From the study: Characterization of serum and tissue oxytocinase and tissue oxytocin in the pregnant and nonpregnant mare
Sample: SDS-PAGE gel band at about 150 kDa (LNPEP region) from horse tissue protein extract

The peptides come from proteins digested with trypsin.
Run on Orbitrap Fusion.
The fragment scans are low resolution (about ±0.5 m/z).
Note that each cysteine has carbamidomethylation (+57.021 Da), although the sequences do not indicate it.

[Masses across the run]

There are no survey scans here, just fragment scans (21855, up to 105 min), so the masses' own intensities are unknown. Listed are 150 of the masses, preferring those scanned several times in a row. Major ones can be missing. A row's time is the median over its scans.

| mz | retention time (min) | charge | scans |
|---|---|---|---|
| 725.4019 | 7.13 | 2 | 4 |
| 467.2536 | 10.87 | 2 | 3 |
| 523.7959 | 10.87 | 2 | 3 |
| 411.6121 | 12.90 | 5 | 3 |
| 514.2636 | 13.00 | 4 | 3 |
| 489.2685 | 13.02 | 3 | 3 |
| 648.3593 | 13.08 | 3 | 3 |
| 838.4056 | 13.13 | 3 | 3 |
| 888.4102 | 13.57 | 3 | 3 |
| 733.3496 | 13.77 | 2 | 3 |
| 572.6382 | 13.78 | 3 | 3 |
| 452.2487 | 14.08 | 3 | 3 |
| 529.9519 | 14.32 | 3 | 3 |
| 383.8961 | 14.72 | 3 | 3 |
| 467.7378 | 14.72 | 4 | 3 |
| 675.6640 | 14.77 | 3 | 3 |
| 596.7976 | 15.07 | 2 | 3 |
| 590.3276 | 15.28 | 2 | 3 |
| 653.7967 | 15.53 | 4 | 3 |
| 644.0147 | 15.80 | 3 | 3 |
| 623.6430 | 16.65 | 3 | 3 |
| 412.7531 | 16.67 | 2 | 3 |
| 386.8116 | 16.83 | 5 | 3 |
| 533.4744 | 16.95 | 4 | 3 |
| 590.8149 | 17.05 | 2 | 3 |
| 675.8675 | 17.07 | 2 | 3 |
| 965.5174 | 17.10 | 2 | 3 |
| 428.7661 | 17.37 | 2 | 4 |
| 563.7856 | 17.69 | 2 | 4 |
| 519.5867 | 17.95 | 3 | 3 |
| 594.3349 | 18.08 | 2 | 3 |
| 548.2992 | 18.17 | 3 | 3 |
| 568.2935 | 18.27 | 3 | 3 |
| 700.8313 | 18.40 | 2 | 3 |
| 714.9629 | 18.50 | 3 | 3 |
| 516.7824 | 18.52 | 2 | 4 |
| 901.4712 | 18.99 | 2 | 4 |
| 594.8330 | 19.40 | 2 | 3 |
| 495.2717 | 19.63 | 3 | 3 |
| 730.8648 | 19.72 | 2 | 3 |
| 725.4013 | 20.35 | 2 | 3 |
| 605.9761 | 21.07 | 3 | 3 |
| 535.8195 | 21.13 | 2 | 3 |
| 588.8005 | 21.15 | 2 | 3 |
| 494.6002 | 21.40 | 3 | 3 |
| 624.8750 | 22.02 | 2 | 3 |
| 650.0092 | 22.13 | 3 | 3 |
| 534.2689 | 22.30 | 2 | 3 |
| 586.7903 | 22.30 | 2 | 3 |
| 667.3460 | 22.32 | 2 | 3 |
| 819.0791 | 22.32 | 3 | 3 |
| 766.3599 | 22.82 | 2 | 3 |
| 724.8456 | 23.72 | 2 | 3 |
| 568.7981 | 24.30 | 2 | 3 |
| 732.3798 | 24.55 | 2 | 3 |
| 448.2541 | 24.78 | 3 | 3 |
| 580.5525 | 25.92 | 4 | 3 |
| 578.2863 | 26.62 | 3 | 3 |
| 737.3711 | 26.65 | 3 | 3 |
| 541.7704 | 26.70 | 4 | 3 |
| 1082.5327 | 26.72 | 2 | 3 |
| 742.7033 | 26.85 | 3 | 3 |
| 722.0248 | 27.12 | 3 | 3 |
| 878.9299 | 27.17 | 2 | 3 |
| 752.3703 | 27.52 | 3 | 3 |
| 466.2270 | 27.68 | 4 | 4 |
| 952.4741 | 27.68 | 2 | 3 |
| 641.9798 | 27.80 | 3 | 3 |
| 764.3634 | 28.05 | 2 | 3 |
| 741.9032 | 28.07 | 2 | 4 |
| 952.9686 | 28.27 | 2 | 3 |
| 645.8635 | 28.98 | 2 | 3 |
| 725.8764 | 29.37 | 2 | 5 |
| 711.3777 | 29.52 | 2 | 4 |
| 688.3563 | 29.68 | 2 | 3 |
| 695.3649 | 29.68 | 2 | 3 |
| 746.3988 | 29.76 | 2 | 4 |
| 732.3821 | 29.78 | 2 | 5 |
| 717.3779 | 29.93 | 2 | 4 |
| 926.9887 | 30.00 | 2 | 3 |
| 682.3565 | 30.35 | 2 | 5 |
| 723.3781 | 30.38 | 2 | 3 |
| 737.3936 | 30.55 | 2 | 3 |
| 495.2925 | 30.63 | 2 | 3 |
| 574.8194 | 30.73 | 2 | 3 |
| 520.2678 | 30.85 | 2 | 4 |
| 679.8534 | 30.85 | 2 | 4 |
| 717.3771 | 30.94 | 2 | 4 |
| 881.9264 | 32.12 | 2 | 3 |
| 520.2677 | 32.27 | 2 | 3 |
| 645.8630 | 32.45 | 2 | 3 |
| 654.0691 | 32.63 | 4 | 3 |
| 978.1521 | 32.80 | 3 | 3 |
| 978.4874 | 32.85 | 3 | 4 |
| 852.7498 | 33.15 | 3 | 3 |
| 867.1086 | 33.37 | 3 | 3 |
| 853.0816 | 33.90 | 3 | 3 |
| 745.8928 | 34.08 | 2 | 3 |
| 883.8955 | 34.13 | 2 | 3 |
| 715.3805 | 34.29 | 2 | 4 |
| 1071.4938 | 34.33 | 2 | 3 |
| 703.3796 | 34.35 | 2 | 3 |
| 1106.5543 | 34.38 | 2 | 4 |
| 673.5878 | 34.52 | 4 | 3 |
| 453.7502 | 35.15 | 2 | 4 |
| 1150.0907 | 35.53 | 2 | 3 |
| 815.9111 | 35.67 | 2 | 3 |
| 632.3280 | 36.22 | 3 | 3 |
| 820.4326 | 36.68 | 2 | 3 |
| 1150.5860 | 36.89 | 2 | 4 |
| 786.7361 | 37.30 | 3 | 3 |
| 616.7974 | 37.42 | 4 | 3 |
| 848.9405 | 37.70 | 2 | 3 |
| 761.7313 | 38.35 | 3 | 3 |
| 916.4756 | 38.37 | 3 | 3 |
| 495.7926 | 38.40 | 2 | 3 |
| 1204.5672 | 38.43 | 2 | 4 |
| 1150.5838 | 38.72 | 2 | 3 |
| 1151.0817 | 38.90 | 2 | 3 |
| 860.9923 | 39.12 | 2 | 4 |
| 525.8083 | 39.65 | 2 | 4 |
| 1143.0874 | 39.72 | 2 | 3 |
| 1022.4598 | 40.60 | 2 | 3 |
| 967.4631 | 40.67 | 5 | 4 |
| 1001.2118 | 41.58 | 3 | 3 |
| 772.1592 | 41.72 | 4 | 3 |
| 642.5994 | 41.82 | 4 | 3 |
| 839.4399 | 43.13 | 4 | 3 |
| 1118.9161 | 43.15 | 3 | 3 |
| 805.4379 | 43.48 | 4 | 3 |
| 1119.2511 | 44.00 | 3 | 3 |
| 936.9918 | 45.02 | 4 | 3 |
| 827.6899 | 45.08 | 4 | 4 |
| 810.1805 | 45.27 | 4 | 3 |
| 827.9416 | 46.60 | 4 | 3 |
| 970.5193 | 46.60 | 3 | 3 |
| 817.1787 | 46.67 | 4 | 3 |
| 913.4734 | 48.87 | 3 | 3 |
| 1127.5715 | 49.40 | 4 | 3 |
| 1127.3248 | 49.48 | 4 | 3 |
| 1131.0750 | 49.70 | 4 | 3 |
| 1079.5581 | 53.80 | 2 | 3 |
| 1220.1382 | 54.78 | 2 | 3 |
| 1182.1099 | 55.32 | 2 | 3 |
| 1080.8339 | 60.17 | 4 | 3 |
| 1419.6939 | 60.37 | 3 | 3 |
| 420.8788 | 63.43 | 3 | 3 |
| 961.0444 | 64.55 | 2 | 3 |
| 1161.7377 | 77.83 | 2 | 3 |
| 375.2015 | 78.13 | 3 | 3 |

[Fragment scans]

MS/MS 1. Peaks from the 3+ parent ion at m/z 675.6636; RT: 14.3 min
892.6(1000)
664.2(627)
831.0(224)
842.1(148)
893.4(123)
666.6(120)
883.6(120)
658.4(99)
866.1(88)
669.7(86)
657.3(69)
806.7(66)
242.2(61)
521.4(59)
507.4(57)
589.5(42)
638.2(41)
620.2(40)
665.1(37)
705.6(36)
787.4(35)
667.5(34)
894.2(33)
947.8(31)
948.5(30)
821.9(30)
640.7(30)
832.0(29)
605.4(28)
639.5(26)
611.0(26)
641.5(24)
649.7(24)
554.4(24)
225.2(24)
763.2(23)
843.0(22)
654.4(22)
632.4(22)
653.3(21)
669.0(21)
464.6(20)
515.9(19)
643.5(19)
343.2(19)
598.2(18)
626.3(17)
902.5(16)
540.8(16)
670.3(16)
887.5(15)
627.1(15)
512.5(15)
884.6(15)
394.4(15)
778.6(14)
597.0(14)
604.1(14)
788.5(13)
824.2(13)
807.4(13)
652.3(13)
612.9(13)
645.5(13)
Leading candidate: LQTASDESYKDPTNIQSK
Estimated probability: 99%
Protein: Spectrin alpha chain, non-erythrocytic 1 (SPTAN1, F6UPN4)
Peak labels:
* 589.5 = y5
* 787.4 = y7
* 705.6 = y12++
* 763.2 = y13++
* 806.7 = y14++
* 842.1 = y15++
* 892.6 = y16++
* 242.2 = b2
* 883.6 = y16-H2O++
* 225.2 = b2-NH3
* 669.7 = parent-H2O+++
* 788.5 = y7 isotope

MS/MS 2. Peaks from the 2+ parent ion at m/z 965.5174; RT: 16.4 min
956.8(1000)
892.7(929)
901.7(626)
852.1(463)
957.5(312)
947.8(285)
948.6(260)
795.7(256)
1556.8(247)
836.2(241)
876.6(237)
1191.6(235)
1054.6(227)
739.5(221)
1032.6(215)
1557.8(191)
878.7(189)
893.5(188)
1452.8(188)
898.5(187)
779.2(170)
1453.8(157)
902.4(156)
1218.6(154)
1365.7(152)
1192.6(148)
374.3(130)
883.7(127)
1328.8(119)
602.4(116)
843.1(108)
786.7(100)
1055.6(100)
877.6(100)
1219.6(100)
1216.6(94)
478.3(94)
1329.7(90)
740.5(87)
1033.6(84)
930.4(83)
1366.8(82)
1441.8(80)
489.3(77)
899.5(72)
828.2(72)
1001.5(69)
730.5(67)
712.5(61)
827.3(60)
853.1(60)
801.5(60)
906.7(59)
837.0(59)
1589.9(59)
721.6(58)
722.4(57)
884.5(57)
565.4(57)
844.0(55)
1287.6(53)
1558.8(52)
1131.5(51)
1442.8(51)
Leading candidate: KVLHSFGEGVHHLDNLK
Estimated probability: 99%
Protein: Hemoglobin subunit beta (HBB, P02062) (or a close relative)
Peak labels:
* 374.3 = y3
* 489.3 = y4
* 602.4 = y5
* 739.5 = y6
* 876.6 = y7
* 1032.6 = y9
* 1218.6 = y11
* 1365.7 = y12
* 1452.8 = y13
* 1589.9 = y14
* 795.7 = y14++
* 852.1 = y15++
* 901.7 = y16++
* 478.3 = b4
* 565.4 = b5
* 712.5 = b6
* 898.5 = b8
* 1054.6 = b10
* 1191.6 = b11
* 1328.8 = b12
* 1441.8 = b13
* 1556.8 = b14
* 779.2 = b14++
* 836.2 = b15++
* 843.1 = y15-H2O++
* 892.7 = b16++ or y16-H2O++
* 956.8 = parent-H2O++
* 740.5 = y6 isotope
* 877.6 = y7 isotope
* 899.5 = b8 isotope
* 1033.6 = y9 isotope
* 1055.6 = b10 isotope
* 1192.6 = b11 isotope
* 1219.6 = y11 isotope
* 1329.7 = b12 isotope
* 1366.8 = y12 isotope
* 1442.8 = b13 isotope
* 1453.8 = y13 isotope
* 1557.8 = b14 isotope

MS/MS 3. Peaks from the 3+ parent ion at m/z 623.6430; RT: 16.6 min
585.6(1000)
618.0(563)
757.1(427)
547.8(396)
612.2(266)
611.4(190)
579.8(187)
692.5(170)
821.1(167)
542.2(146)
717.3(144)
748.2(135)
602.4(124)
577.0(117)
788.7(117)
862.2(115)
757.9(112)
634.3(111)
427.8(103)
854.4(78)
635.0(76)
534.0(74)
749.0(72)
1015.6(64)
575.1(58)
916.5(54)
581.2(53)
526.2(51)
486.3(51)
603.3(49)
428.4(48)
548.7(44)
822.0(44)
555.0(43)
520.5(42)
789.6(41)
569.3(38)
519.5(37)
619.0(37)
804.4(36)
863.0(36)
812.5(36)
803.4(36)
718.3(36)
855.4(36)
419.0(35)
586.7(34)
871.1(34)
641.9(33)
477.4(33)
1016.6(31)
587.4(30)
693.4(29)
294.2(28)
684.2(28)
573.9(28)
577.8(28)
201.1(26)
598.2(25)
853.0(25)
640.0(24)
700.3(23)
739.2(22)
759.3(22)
Leading candidate: DLKETSEIVHN[Deamidated]GNHFK
Estimated probability: 95%
Protein: Fatty acid-binding protein, liver (FABP1, F6UL59)
Peak labels:
* 602.4 = y5
* 717.3 = y6
* 854.4 = y7
* 427.8 = y7++
* 477.4 = y8++
* 534.0 = y9++
* 641.9 = y11++
* 692.5 = y12++
* 757.1 = y13++
* 821.1 = y14++
* 547.8 = y14+++
* 585.6 = y15+++
* 486.3 = b4
* 587.4 = b5
* 803.4 = b7
* 916.5 = b8
* 1015.6 = b9
* 577.0 = b10++
* 634.3 = b11++
* 788.7 = b14++
* 862.2 = b15++
* 700.3 = y6-NH3
* 201.1 = a2
* 748.2 = y13-H2O++ or y13-NH3++
* 618.0 = parent-H2O+++
* 603.3 = y5 isotope
* 718.3 = y6 isotope
* 855.4 = y7 isotope
* 1016.6 = b9 isotope

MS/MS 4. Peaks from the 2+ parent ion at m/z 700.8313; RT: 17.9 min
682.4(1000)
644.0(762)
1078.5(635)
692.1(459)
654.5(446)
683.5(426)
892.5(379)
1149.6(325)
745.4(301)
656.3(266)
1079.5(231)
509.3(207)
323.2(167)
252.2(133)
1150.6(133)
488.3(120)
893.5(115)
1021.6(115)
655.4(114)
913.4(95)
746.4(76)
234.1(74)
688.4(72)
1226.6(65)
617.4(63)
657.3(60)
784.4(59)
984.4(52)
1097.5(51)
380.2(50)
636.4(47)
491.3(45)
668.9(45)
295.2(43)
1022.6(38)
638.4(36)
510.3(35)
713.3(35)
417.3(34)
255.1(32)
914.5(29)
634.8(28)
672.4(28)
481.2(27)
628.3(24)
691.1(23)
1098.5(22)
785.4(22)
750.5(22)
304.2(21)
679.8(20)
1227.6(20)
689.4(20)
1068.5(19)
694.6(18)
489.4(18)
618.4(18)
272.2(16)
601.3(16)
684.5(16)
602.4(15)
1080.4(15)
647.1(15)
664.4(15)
Leading candidate: GGHAGEFGAEALER
Estimated probability: 99%
Protein: a variant or close relative of Hemoglobin subunit alpha (HBA, P01958)
Peak labels:
* 304.2 = y2
* 417.3 = y3
* 488.3 = y4
* 617.4 = y5
* 688.4 = y6
* 745.4 = y7
* 892.5 = y8
* 1021.6 = y9
* 1078.5 = y10
* 1149.6 = y11
* 644.0 = y12++
* 672.4 = y13++
* 252.2 = b3
* 323.2 = b4
* 380.2 = b5
* 509.3 = b6
* 656.3 = b7
* 713.3 = b8
* 784.4 = b9
* 913.4 = b10
* 984.4 = b11
* 1097.5 = b12
* 1226.6 = b13
* 634.8 = y12-H2O++
* 234.1 = b3-H2O
* 491.3 = b6-H2O
* 638.4 = b7-H2O
* 295.2 = a4
* 481.2 = a6
* 628.3 = a7
* 692.1 = parent-H2O++
* 489.4 = y4 isotope
* 510.3 = b6 isotope
* 618.4 = y5 isotope
* 657.3 = b7 isotope
* 689.4 = y6 isotope
* 746.4 = y7 isotope
* 785.4 = b9 isotope
* 893.5 = y8 isotope
* 914.5 = b10 isotope
* 1022.6 = y9 isotope
* 1079.5 = y10 isotope
* 1098.5 = b12 isotope
* 1150.6 = y11 isotope
* 1227.6 = b13 isotope

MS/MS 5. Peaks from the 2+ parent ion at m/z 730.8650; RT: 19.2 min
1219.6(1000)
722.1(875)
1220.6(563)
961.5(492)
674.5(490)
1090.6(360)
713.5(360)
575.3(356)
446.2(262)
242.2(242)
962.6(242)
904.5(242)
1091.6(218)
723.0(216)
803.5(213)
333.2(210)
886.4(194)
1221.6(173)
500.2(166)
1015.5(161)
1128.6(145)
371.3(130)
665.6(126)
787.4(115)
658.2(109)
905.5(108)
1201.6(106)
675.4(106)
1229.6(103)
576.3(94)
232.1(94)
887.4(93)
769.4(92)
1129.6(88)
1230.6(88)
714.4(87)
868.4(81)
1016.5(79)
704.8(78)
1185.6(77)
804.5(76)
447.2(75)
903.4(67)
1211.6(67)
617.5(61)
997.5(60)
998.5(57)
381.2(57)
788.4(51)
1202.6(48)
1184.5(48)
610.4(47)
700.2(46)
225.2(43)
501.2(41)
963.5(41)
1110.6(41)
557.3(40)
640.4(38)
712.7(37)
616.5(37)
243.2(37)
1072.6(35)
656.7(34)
Leading candidate: IQEEGTEVELTGR
Estimated probability: 99%
Protein: Alpha-2-macroglobulin (A2M, F6RI47)
Peak labels:
* 232.1 = y2
* 333.2 = y3
* 446.2 = y4
* 575.3 = y5
* 674.5 = y6
* 803.5 = y7
* 904.5 = y8
* 961.5 = y9
* 1090.6 = y10
* 1219.6 = y11
* 610.4 = y11++
* 242.2 = b2
* 371.3 = b3
* 500.2 = b4
* 557.3 = b5
* 658.2 = b6
* 787.4 = b7
* 886.4 = b8
* 1015.5 = b9
* 1128.6 = b10
* 1229.6 = b11
* 1072.6 = y10-H2O
* 1201.6 = y11-H2O
* 225.2 = b2-NH3
* 640.4 = b6-H2O
* 769.4 = b7-H2O
* 868.4 = b8-H2O
* 997.5 = b9-H2O
* 1110.6 = b10-H2O
* 1211.6 = b11-H2O
* 722.1 = parent-H2O++
* 447.2 = y4 isotope
* 501.2 = b4 isotope
* 576.3 = y5 isotope
* 675.4 = y6 isotope
* 788.4 = b7 isotope
* 804.5 = y7 isotope
* 887.4 = b8 isotope
* 905.5 = y8 isotope
* 962.6 = y9 isotope
* 1016.5 = b9 isotope
* 1091.6 = y10 isotope
* 1129.6 = b10 isotope
* 1220.6 = y11 isotope
* 1230.6 = b11 isotope

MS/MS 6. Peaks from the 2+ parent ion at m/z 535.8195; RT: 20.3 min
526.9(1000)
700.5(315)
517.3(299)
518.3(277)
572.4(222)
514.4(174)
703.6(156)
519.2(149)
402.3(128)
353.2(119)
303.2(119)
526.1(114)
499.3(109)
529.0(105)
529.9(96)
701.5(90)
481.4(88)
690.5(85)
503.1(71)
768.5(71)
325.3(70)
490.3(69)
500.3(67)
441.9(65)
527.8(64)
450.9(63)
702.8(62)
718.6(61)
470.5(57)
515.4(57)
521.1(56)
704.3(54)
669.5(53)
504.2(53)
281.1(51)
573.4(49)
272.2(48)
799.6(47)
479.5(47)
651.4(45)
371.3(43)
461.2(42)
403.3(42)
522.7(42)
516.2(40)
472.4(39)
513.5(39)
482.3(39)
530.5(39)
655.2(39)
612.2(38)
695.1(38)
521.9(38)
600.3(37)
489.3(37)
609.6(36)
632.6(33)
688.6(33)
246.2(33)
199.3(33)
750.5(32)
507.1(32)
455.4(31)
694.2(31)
Leading candidate: LGTVQGIVGAR
Estimated probability: 99%
Protein: Laminin subunit beta 2 (LAMB2, F7BK38)
Peak labels:
* 246.2 = y2
* 303.2 = y3
* 402.3 = y4
* 572.4 = y6
* 700.5 = y7
* 799.6 = y8
* 272.2 = b3
* 371.3 = b4
* 499.3 = b5
* 669.5 = b7
* 768.5 = b8
* 353.2 = b4-H2O
* 481.4 = b5-H2O
* 651.4 = b7-H2O
* 750.5 = b8-H2O
* 526.9 = parent-H2O++
* 403.3 = y4 isotope
* 573.4 = y6 isotope
* 701.5 = y7 isotope

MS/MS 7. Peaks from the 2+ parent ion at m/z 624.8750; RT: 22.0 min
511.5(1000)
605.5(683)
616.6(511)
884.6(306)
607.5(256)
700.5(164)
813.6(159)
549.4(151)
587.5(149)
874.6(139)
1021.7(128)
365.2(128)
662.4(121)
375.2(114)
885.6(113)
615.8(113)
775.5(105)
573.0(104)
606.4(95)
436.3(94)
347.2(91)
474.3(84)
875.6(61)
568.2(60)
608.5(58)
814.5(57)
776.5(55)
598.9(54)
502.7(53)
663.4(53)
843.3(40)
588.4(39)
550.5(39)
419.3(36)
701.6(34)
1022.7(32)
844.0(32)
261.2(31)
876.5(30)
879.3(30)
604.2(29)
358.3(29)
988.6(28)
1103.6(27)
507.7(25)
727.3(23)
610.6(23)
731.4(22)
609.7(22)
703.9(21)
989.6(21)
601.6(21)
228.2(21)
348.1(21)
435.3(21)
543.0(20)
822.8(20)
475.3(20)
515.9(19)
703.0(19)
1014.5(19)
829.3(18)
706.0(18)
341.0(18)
Leading candidate: NLHALILVNNK
Estimated probability: 99%
Protein: Decorin (DCN, O46542)
Peak labels:
* 261.2 = y2
* 375.2 = y3
* 474.3 = y4
* 587.5 = y5
* 700.5 = y6
* 813.6 = y7
* 884.6 = y8
* 1021.7 = y9
* 511.5 = y9++
* 228.2 = b2
* 365.2 = b3
* 436.3 = b4
* 549.4 = b5
* 662.4 = b6
* 775.5 = b7
* 874.6 = b8
* 988.6 = b9
* 358.3 = y3-NH3
* 347.2 = b3-H2O
* 419.3 = b4-NH3
* 615.8 = parent-H2O++
* 475.3 = y4 isotope
* 550.5 = b5 isotope
* 588.4 = y5 isotope
* 663.4 = b6 isotope
* 701.6 = y6 isotope
* 776.5 = b7 isotope
* 814.5 = y7 isotope
* 875.6 = b8 isotope
* 885.6 = y8 isotope
* 989.6 = b9 isotope
* 1022.7 = y9 isotope

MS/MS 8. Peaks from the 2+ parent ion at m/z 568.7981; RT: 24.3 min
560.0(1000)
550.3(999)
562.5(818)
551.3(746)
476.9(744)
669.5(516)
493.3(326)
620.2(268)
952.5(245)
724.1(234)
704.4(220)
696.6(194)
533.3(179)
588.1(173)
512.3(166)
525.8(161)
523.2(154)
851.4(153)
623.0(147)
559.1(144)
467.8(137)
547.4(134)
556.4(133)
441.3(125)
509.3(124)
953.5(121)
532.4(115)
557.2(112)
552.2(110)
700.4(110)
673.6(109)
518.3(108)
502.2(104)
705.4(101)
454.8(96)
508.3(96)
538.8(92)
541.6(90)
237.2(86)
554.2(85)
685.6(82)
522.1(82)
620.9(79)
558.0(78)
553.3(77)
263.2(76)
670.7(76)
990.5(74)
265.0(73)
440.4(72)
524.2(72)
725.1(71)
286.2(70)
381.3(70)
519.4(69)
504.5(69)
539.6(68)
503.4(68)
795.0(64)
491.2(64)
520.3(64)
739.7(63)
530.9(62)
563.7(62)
Leading candidate: LATFWHYAK
Estimated probability: 99%
Protein: ATP synthase subunit (F7BYD1)
Peak labels:
* 381.3 = y3
* 518.3 = y4
* 704.4 = y5
* 851.4 = y6
* 952.5 = y7
* 476.9 = y7++
* 512.3 = y8++
* 286.2 = b3
* 990.5 = b8
* 560.0 = parent-H2O++
* 705.4 = y5 isotope
* 953.5 = y7 isotope

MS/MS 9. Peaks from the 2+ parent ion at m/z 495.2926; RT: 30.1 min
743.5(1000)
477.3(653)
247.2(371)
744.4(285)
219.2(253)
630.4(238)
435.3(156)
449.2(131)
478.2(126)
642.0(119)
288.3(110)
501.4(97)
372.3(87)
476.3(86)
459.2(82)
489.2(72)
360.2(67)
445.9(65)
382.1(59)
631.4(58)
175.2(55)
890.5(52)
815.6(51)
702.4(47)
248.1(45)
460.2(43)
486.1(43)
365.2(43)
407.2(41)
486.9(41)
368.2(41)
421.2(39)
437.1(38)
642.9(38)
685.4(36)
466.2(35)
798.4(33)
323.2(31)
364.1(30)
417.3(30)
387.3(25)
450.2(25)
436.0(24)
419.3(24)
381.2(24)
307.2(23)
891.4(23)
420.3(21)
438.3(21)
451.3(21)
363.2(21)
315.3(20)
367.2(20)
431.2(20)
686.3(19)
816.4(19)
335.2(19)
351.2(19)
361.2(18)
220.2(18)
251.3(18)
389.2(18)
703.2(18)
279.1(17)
Leading candidate: VFLENVIR
Estimated probability: 99%
Protein: Histone H4 (A0A9L0RSJ9)
Peak labels:
* 175.2 = y1
* 288.3 = y2
* 387.3 = y3
* 501.4 = y4
* 630.4 = y5
* 743.5 = y6
* 372.3 = y6++
* 890.5 = y7
* 445.9 = y7++
* 247.2 = b2
* 360.2 = b3
* 702.4 = b6
* 815.6 = b7
* 685.4 = b6-NH3
* 798.4 = b7-NH3
* 219.2 = a2
* 361.2 = b3 isotope
* 631.4 = y5 isotope
* 686.3 = b6-NH3 isotope
* 703.2 = b6 isotope
* 744.4 = y6 isotope
* 816.4 = b7 isotope
* 891.4 = y7 isotope

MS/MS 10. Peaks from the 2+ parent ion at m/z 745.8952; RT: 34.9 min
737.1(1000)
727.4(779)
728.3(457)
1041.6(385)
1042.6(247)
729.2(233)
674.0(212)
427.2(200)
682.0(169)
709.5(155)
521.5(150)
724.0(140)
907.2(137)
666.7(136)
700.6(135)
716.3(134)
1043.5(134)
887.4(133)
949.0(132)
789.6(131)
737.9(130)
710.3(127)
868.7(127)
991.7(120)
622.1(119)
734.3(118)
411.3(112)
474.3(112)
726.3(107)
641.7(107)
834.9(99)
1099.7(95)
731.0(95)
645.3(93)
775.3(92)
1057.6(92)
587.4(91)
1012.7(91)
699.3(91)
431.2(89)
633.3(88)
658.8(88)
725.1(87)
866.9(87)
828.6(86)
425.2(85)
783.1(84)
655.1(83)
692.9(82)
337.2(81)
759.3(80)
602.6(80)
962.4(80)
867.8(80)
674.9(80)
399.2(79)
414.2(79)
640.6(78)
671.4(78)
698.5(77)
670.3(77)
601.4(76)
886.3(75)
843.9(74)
Leading candidate: QNQEYQLLLDVK
Estimated probability: 99%
Protein: Keratin, type I cytoskeletal 19 (A0A3Q2L5E0) (or a close relative)
Peak labels:
* 474.3 = y4
* 587.4 = y5
* 700.6 = y6
* 828.6 = y7
* 991.7 = y8
* 682.0 = y11++
* 645.3 = b5-H2O
* 886.3 = b7-H2O
* 887.4 = b7-NH3
* 737.1 = parent-H2O++

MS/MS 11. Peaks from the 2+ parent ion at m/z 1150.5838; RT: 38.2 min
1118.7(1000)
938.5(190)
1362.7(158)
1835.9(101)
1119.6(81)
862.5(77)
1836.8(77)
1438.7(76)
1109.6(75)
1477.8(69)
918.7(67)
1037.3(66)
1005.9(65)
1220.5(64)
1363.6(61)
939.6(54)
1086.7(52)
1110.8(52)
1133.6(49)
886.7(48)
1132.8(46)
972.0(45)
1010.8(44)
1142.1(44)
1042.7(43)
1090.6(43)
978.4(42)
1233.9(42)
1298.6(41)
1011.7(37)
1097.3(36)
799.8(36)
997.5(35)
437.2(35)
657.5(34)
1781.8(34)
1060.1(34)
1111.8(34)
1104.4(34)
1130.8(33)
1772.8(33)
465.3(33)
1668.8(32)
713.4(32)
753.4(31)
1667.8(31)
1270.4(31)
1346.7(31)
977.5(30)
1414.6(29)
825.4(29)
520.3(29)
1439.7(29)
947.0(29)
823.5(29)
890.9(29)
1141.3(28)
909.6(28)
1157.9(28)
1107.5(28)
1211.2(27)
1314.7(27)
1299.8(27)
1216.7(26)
Leading candidate: IITHPNFN[Deamidated]GNTLDNDIM[Oxidation]LIK
Estimated probability: 98%
Protein: Trypsin (P00761, Sus scrofa), a common contaminant
Peak labels:
* 520.3 = y4
* 862.5 = y7
* 1090.6 = y9
* 1362.7 = y12
* 1477.8 = y13
* 1835.9 = y16
* 918.7 = y16++
* 465.3 = b4
* 823.5 = b7
* 938.5 = b8
* 1109.6 = b10
* 1438.7 = b13
* 1667.8 = b15
* 978.4 = b9-NH3
* 437.2 = a4
* 939.6 = b8 isotope
* 1110.8 = b10 isotope
* 1363.6 = y12 isotope
* 1439.7 = b13 isotope
* 1668.8 = b15 isotope
* 1836.8 = y16 isotope

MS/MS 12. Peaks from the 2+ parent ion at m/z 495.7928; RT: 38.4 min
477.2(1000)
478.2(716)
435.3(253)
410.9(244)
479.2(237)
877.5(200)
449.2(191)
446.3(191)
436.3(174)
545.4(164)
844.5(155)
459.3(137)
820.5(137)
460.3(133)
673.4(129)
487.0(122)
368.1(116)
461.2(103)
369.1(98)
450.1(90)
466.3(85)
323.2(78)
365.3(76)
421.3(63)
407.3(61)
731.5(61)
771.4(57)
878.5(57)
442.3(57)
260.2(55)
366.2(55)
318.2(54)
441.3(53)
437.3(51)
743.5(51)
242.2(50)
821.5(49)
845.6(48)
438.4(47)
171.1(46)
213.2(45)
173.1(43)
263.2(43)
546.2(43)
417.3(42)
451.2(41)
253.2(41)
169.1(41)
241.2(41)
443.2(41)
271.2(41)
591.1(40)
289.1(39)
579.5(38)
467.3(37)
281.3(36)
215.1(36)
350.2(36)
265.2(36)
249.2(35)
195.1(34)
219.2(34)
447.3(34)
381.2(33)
Leading candidate: LGFQVWLK
Estimated probability: 99%
Protein: Transgelin (TAGLN, A0A9L0THL3)
Peak labels:
* 260.2 = y2
* 673.4 = y5
* 820.5 = y6
* 410.9 = y6++
* 877.5 = y7
* 171.1 = b2
* 318.2 = b3
* 731.5 = b6
* 844.5 = b7
* 242.2 = y2-H2O
* 446.3 = y3 or b4
* 545.4 = y4 or b5
* 487.0 = parent-H2O++
* 821.5 = y6 isotope
* 845.6 = b7 isotope
* 878.5 = y7 isotope

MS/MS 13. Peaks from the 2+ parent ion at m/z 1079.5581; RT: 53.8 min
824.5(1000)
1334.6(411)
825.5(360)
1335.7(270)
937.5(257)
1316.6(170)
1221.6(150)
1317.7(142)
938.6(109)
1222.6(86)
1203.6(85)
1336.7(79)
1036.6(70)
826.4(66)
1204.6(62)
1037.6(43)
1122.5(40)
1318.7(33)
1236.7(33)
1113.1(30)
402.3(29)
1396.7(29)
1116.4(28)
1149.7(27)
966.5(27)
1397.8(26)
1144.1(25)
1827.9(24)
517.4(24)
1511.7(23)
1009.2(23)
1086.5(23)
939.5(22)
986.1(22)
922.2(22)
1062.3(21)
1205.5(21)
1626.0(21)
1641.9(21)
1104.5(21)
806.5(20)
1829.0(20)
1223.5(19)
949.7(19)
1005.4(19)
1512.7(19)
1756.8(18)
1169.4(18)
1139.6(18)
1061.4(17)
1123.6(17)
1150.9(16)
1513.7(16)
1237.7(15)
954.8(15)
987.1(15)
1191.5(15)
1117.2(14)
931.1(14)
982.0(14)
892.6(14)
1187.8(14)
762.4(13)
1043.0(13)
Leading candidate: SLEGFLDCSLVLPPLDAPSK
Estimated probability: 99%
Protein: Anion exchange protein (SLC4A1, Q2Z1P9)
Peak labels:
* 402.3 = y4
* 517.4 = y5
* 824.5 = y8
* 937.5 = y9
* 1036.6 = y10
* 1149.7 = y11
* 1236.7 = y12
* 1396.7 = y13
* 1511.7 = y14
* 762.4 = b7
* 1122.5 = b10
* 1221.6 = b11
* 1334.6 = b12
* 1641.9 = b15
* 1827.9 = b17
* 806.5 = y8-H2O
* 1104.5 = b10-H2O
* 1203.6 = b11-H2O
* 1316.6 = b12-H2O
* 825.5 = y8 isotope
* 938.6 = y9 isotope
* 1037.6 = y10 isotope
* 1123.6 = b10 isotope
* 1222.6 = b11 isotope
* 1237.7 = y12 isotope
* 1317.7 = b12-H2O isotope
* 1335.7 = b12 isotope
* 1397.8 = y13 isotope
* 1512.7 = y14 isotope

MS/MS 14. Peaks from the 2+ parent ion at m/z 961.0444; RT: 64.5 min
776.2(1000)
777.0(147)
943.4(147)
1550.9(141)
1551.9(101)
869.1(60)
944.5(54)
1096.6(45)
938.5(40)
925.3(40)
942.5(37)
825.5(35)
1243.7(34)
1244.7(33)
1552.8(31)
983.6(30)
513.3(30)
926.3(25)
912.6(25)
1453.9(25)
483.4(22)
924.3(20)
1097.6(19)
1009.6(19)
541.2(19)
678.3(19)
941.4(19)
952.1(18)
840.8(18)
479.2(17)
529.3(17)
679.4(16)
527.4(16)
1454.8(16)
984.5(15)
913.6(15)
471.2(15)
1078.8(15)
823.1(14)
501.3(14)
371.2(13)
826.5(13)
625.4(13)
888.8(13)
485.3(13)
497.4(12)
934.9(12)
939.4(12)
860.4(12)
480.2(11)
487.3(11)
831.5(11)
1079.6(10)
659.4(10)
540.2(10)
Leading candidate: AIGEPPLFLASSIFFAIK
Estimated probability: 99%
Protein: Xanthine dehydrogenase/oxidase (LOC100054601, A0A3Q2H3V8)
Peak labels:
* 625.4 = y5
* 912.6 = y8
* 983.6 = y9
* 1243.7 = y11
* 1453.9 = y13
* 1550.9 = y14
* 776.2 = y14++
* 869.1 = y16++
* 938.5 = b9
* 1009.6 = b10
* 483.4 = y9-H2O++
* 913.6 = y8 isotope
* 939.4 = b9 isotope
* 984.5 = y9 isotope
* 1244.7 = y11 isotope
* 1454.8 = y13 isotope
* 1551.9 = y14 isotope

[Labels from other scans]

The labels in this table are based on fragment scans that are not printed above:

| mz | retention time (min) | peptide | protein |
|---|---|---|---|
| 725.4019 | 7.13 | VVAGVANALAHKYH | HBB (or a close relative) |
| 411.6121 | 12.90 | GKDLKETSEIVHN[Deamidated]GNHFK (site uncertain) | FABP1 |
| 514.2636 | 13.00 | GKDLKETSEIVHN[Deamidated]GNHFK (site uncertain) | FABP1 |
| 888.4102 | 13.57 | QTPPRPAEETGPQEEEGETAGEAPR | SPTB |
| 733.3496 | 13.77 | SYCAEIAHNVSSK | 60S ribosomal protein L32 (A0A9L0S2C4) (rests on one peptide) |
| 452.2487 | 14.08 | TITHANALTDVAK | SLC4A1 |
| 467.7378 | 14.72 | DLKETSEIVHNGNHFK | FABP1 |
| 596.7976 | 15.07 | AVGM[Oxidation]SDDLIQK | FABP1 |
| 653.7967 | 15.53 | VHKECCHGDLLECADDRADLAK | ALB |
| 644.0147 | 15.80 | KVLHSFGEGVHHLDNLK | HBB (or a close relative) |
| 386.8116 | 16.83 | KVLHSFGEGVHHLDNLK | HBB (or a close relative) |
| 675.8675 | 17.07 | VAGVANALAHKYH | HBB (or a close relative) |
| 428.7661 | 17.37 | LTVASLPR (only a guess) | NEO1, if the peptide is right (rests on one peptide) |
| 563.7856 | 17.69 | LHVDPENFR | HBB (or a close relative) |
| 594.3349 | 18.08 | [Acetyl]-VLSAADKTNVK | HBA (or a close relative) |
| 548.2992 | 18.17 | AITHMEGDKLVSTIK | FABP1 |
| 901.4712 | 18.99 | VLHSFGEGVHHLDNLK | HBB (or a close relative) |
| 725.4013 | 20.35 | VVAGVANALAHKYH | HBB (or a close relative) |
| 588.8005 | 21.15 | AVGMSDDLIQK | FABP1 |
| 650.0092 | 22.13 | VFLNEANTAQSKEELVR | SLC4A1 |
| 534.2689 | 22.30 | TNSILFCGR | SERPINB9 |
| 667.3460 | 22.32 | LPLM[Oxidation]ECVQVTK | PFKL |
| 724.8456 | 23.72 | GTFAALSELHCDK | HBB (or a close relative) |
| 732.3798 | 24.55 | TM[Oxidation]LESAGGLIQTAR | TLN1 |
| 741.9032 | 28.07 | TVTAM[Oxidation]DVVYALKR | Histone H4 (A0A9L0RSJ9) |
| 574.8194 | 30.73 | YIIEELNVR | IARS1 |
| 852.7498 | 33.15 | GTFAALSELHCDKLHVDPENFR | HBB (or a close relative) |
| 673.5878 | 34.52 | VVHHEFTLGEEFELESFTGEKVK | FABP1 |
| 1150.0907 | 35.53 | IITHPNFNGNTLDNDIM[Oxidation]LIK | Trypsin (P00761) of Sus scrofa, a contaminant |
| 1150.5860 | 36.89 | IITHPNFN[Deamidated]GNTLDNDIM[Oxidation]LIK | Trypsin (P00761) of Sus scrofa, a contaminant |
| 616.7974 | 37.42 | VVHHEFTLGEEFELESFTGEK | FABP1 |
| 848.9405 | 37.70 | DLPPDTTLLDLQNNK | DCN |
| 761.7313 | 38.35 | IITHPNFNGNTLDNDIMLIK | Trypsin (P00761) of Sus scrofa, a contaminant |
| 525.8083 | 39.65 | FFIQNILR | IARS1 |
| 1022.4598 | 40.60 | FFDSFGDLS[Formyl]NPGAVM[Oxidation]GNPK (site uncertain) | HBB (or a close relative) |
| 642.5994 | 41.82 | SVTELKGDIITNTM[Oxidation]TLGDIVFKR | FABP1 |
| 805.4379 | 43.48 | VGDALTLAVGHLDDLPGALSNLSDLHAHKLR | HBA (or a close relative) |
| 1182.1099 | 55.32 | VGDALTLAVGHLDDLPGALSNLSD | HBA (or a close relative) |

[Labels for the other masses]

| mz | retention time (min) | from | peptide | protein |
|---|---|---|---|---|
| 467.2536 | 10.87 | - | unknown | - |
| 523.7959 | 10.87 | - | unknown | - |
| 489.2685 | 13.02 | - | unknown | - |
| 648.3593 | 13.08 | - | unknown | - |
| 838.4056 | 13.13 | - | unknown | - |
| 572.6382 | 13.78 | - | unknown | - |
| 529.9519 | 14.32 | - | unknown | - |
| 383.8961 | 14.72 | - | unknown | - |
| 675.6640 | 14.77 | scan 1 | LQTASDESYKDPTNIQSK | SPTAN1 |
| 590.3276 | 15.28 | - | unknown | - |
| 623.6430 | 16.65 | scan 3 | DLKETSEIVHN[Deamidated]GNHFK | FABP1 |
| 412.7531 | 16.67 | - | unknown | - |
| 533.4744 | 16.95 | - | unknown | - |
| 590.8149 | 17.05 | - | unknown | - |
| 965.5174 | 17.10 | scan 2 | KVLHSFGEGVHHLDNLK | HBB (or a close relative) |
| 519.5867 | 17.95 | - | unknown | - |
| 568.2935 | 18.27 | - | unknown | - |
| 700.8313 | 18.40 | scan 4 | GGHAGEFGAEALER | a variant or close relative of HBA |
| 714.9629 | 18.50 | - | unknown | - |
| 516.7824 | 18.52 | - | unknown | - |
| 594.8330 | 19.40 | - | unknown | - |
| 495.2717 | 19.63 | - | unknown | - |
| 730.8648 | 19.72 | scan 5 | IQEEGTEVELTGR | A2M |
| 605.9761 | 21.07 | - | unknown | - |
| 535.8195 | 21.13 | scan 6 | LGTVQGIVGAR | LAMB2 |
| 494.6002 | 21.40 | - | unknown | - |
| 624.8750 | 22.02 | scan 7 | NLHALILVNNK | DCN |
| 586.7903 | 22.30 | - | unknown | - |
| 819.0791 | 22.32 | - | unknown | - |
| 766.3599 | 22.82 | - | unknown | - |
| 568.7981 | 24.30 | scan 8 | LATFWHYAK | ATP synthase subunit (F7BYD1) |
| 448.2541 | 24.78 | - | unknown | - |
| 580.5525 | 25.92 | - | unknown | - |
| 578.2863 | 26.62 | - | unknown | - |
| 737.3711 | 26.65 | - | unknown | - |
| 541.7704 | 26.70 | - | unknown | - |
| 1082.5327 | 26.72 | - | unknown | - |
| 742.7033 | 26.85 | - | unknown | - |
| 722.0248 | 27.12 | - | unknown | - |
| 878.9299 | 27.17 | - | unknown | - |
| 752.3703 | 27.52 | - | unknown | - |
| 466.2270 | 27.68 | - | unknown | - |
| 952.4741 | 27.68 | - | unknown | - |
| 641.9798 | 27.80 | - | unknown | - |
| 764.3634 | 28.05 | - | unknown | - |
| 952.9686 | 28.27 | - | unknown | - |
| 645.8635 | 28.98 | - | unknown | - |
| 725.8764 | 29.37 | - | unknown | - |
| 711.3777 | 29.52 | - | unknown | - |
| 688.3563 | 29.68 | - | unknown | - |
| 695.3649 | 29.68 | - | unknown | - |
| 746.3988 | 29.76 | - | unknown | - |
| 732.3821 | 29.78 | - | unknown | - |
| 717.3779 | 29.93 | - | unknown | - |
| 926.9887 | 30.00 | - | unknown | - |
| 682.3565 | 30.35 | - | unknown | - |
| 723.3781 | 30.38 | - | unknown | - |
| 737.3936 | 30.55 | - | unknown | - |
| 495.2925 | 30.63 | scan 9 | VFLENVIR | Histone H4 (A0A9L0RSJ9) |
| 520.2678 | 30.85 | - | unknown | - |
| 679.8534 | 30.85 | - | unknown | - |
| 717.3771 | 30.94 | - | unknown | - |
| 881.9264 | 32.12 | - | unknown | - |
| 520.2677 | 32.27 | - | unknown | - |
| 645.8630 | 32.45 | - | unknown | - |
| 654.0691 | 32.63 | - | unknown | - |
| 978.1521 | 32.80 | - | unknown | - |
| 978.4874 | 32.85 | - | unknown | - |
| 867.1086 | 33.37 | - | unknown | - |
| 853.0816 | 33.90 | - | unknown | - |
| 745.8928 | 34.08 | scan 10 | QNQEYQLLLDVK | Keratin, type I cytoskeletal 19 (A0A3Q2L5E0) (or a close relative) |
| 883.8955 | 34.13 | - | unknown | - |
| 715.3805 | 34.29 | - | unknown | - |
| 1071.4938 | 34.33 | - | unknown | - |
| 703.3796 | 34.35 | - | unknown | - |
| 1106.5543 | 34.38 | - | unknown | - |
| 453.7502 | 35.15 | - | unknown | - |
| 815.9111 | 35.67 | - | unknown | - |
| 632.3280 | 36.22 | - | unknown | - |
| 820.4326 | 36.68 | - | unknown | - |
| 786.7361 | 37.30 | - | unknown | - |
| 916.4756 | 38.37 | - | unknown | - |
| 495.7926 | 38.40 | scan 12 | LGFQVWLK | TAGLN |
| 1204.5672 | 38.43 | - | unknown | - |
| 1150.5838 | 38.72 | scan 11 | IITHPNFN[Deamidated]GNTLDNDIM[Oxidation]LIK | Trypsin (P00761) of Sus scrofa, a contaminant |
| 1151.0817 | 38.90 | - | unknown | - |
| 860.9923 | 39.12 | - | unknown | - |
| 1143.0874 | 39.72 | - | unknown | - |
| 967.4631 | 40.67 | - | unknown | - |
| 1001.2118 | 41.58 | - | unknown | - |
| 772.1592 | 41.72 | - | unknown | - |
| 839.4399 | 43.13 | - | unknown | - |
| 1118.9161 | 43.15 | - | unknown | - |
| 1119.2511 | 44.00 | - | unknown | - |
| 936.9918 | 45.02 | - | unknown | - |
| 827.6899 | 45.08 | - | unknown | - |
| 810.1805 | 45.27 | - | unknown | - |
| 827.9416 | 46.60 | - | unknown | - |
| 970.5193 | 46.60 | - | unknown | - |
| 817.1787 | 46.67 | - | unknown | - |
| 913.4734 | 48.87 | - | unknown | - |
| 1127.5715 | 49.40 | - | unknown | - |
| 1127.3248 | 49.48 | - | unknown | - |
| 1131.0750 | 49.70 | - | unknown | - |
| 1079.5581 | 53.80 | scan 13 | SLEGFLDCSLVLPPLDAPSK | SLC4A1 |
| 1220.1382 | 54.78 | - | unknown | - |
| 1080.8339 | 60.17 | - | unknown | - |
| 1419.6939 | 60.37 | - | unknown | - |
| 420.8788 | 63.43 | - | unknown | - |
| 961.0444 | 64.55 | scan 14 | AIGEPPLFLASSIFFAIK | Xanthine dehydrogenase/oxidase (A0A3Q2H3V8) |
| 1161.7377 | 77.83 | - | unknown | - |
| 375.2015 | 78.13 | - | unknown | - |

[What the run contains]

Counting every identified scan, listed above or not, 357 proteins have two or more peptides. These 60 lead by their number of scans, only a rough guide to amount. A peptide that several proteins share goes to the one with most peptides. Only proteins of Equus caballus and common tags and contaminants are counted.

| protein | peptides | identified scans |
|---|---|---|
| Hemoglobin subunit beta (HBB, P02062) | 40 | 636 |
| Hemoglobin subunit alpha (HBA, P01958) | 37 | 580 |
| Trypsin (P00761, Sus scrofa), a common contaminant | 10 | 161 |
| Spectrin alpha chain, non-erythrocytic 1 (SPTAN1, F6UPN4) | 109 | 157 |
| Fatty acid-binding protein, liver (FABP1, F6UL59) | 14 | 136 |
| Filamin A (FLNA, F7BH02) | 76 | 131 |
| Filamin B (FLNB, A0A5F5PVA4) | 84 | 120 |
| Clathrin heavy chain (CLTC, A0A3Q2GYQ4) | 63 | 92 |
| Talin 1 (TLN1, A0A9L0T6A2) | 62 | 91 |
| Alpha-2-macroglobulin (A2M, F6RI47) | 56 | 88 |
| Ras GTPase-activating-like protein IQGAP1 (IQGAP1, A0A3Q2HXB2) | 60 | 79 |
| Myosin-9 (MYH9, F6X485) | 56 | 76 |
| Spectrin beta chain (SPTBN1, F6UM00) | 50 | 68 |
| Collagen alpha-3(VI) chain (COL6A3, A0A5F5PTP6) | 47 | 59 |
| Xanthine dehydrogenase/oxidase (LOC100054601, A0A3Q2H3V8) | 38 | 54 |
| Collagen alpha-1(XIV) chain (COL14A1, A0A9L0RD15) | 41 | 53 |
| Albumin (ALB, P35747) | 29 | 53 |
| Spectrin alpha, erythrocytic 1 (SPTA1, F6ZK25) | 40 | 52 |
| Sodium/potassium-transporting ATPase subunit alpha-1 (ATP1A1, P18907) | 31 | 51 |
| Anion exchange protein (SLC4A1, Q2Z1P9) | 27 | 51 |
| UDP-glucose ceramide glucosyltransferase-like 1 (UGGT1, A0A3Q2GVI2) | 38 | 48 |
| Myoferlin (MYOF, F7A3J0) | 32 | 44 |
| Decorin (DCN, O46542) | 15 | 41 |
| Carbamoyl-phosphate synthase [ammonia], mitochondrial (CPS1, A0A5F5PLR6) | 33 | 40 |
| Vinculin (VCL, A0A9L0RX02) | 31 | 37 |
| Keratin, type II cytoskeletal 1 (KRT1, P04264, Homo sapiens), a common contaminant | 25 | 37 |
| Plectin (PLEC, A0A9L0RSR0) | 32 | 36 |
| Uterine serpin (D5SHI5) | 17 | 33 |
| Filamin C (FLNC, A0A5F5PPS0) | 24 | 30 |
| Actin, cytoplasmic 1 (ACTB, P60708) | 22 | 30 |
| Spectrin beta chain (SPTB, A0A3Q2HTV6) | 24 | 29 |
| Early endosome antigen 1 (EEA1, A0A3Q2IC79) | 22 | 29 |
| Integrin alpha-1 (ITGA1, F6SHD8) | 19 | 26 |
| Macrophage mannose receptor 1 (MRC1, A0A3Q2KUR5) | 23 | 25 |
| Basement membrane-specific heparan sulfate proteoglycan core protein (HSPG2, A0A3Q2HT74) | 21 | 25 |
| Scavenger receptor cysteine-rich type 1 protein M130 (CD163, A0A9L0SDX4) | 19 | 25 |
| Tubulin alpha chain (TUBA1A, A0A3Q2GY21) | 20 | 24 |
| Tubulin beta chain (TUBB, A0A3Q2HLJ4) | 19 | 24 |
| Histone H4 (A0A9L0RSJ9) | 12 | 24 |
| Bile acid-CoA:amino acid N-acyltransferase (BAAT, F7CVD9) | 16 | 23 |
| Integrin subunit alpha 5 (ITGA5, A0A5F5PIJ7) | 15 | 23 |
| Keratin, type I cytoskeletal 9 (KRT9, P35527, Homo sapiens), a common contaminant | 12 | 23 |
| Integrin beta (ITGB4, A0A9L0RKR0) | 16 | 21 |
| Keratin, type I cytoskeletal 10 (KRT10, P13645, Homo sapiens), a common contaminant | 16 | 20 |
| Isoleucine--tRNA ligase, cytoplasmic (IARS1, A0A5F5PJ23) | 14 | 20 |
| Myosin-11 (MYH11, A0A5F5PQB1) | 19 | 19 |
| Serotransferrin (TF, P27425) | 17 | 19 |
| Leucine-rich PPR motif-containing protein, mitochondrial (LRPPRC, F6YN63) | 16 | 19 |
| Aminopeptidase (LOC111767504, A0A3Q2KXH2) | 16 | 19 |
| Hypoxia up-regulated protein 1 (HYOU1, A0A9L0R567) | 14 | 19 |
| Collagen type I alpha 1 chain (COL1A1, A0A9L0RB71) | 12 | 19 |
| Cytoplasmic dynein 1 heavy chain 1 (DYNC1H1, A0A9L0TRH1) | 17 | 18 |
| Keratin, type I cytoskeletal 19 (A0A3Q2L5E0) | 14 | 18 |
| Ankyrin-1 (ANK1, A0A3Q2H0W2) | 15 | 17 |
| Cullin associated and neddylation dissociated 1 (CAND1, F7BH96) | 15 | 17 |
| Golgi apparatus protein 1 (GLG1, F6Z3Z4) | 13 | 17 |
| Polyubiquitin-B (UBB, Q8MKD1) | 7 | 17 |
| Pyruvate kinase (PKM, A0A3Q2I196) | 12 | 16 |
| ATP synthase subunit alpha (ATP5F1A, F6XUJ2) | 11 | 16 |
| Dynein light chain LC8-type 2 (DYNLL2, A0A3Q2GTG5) | 6 | 16 |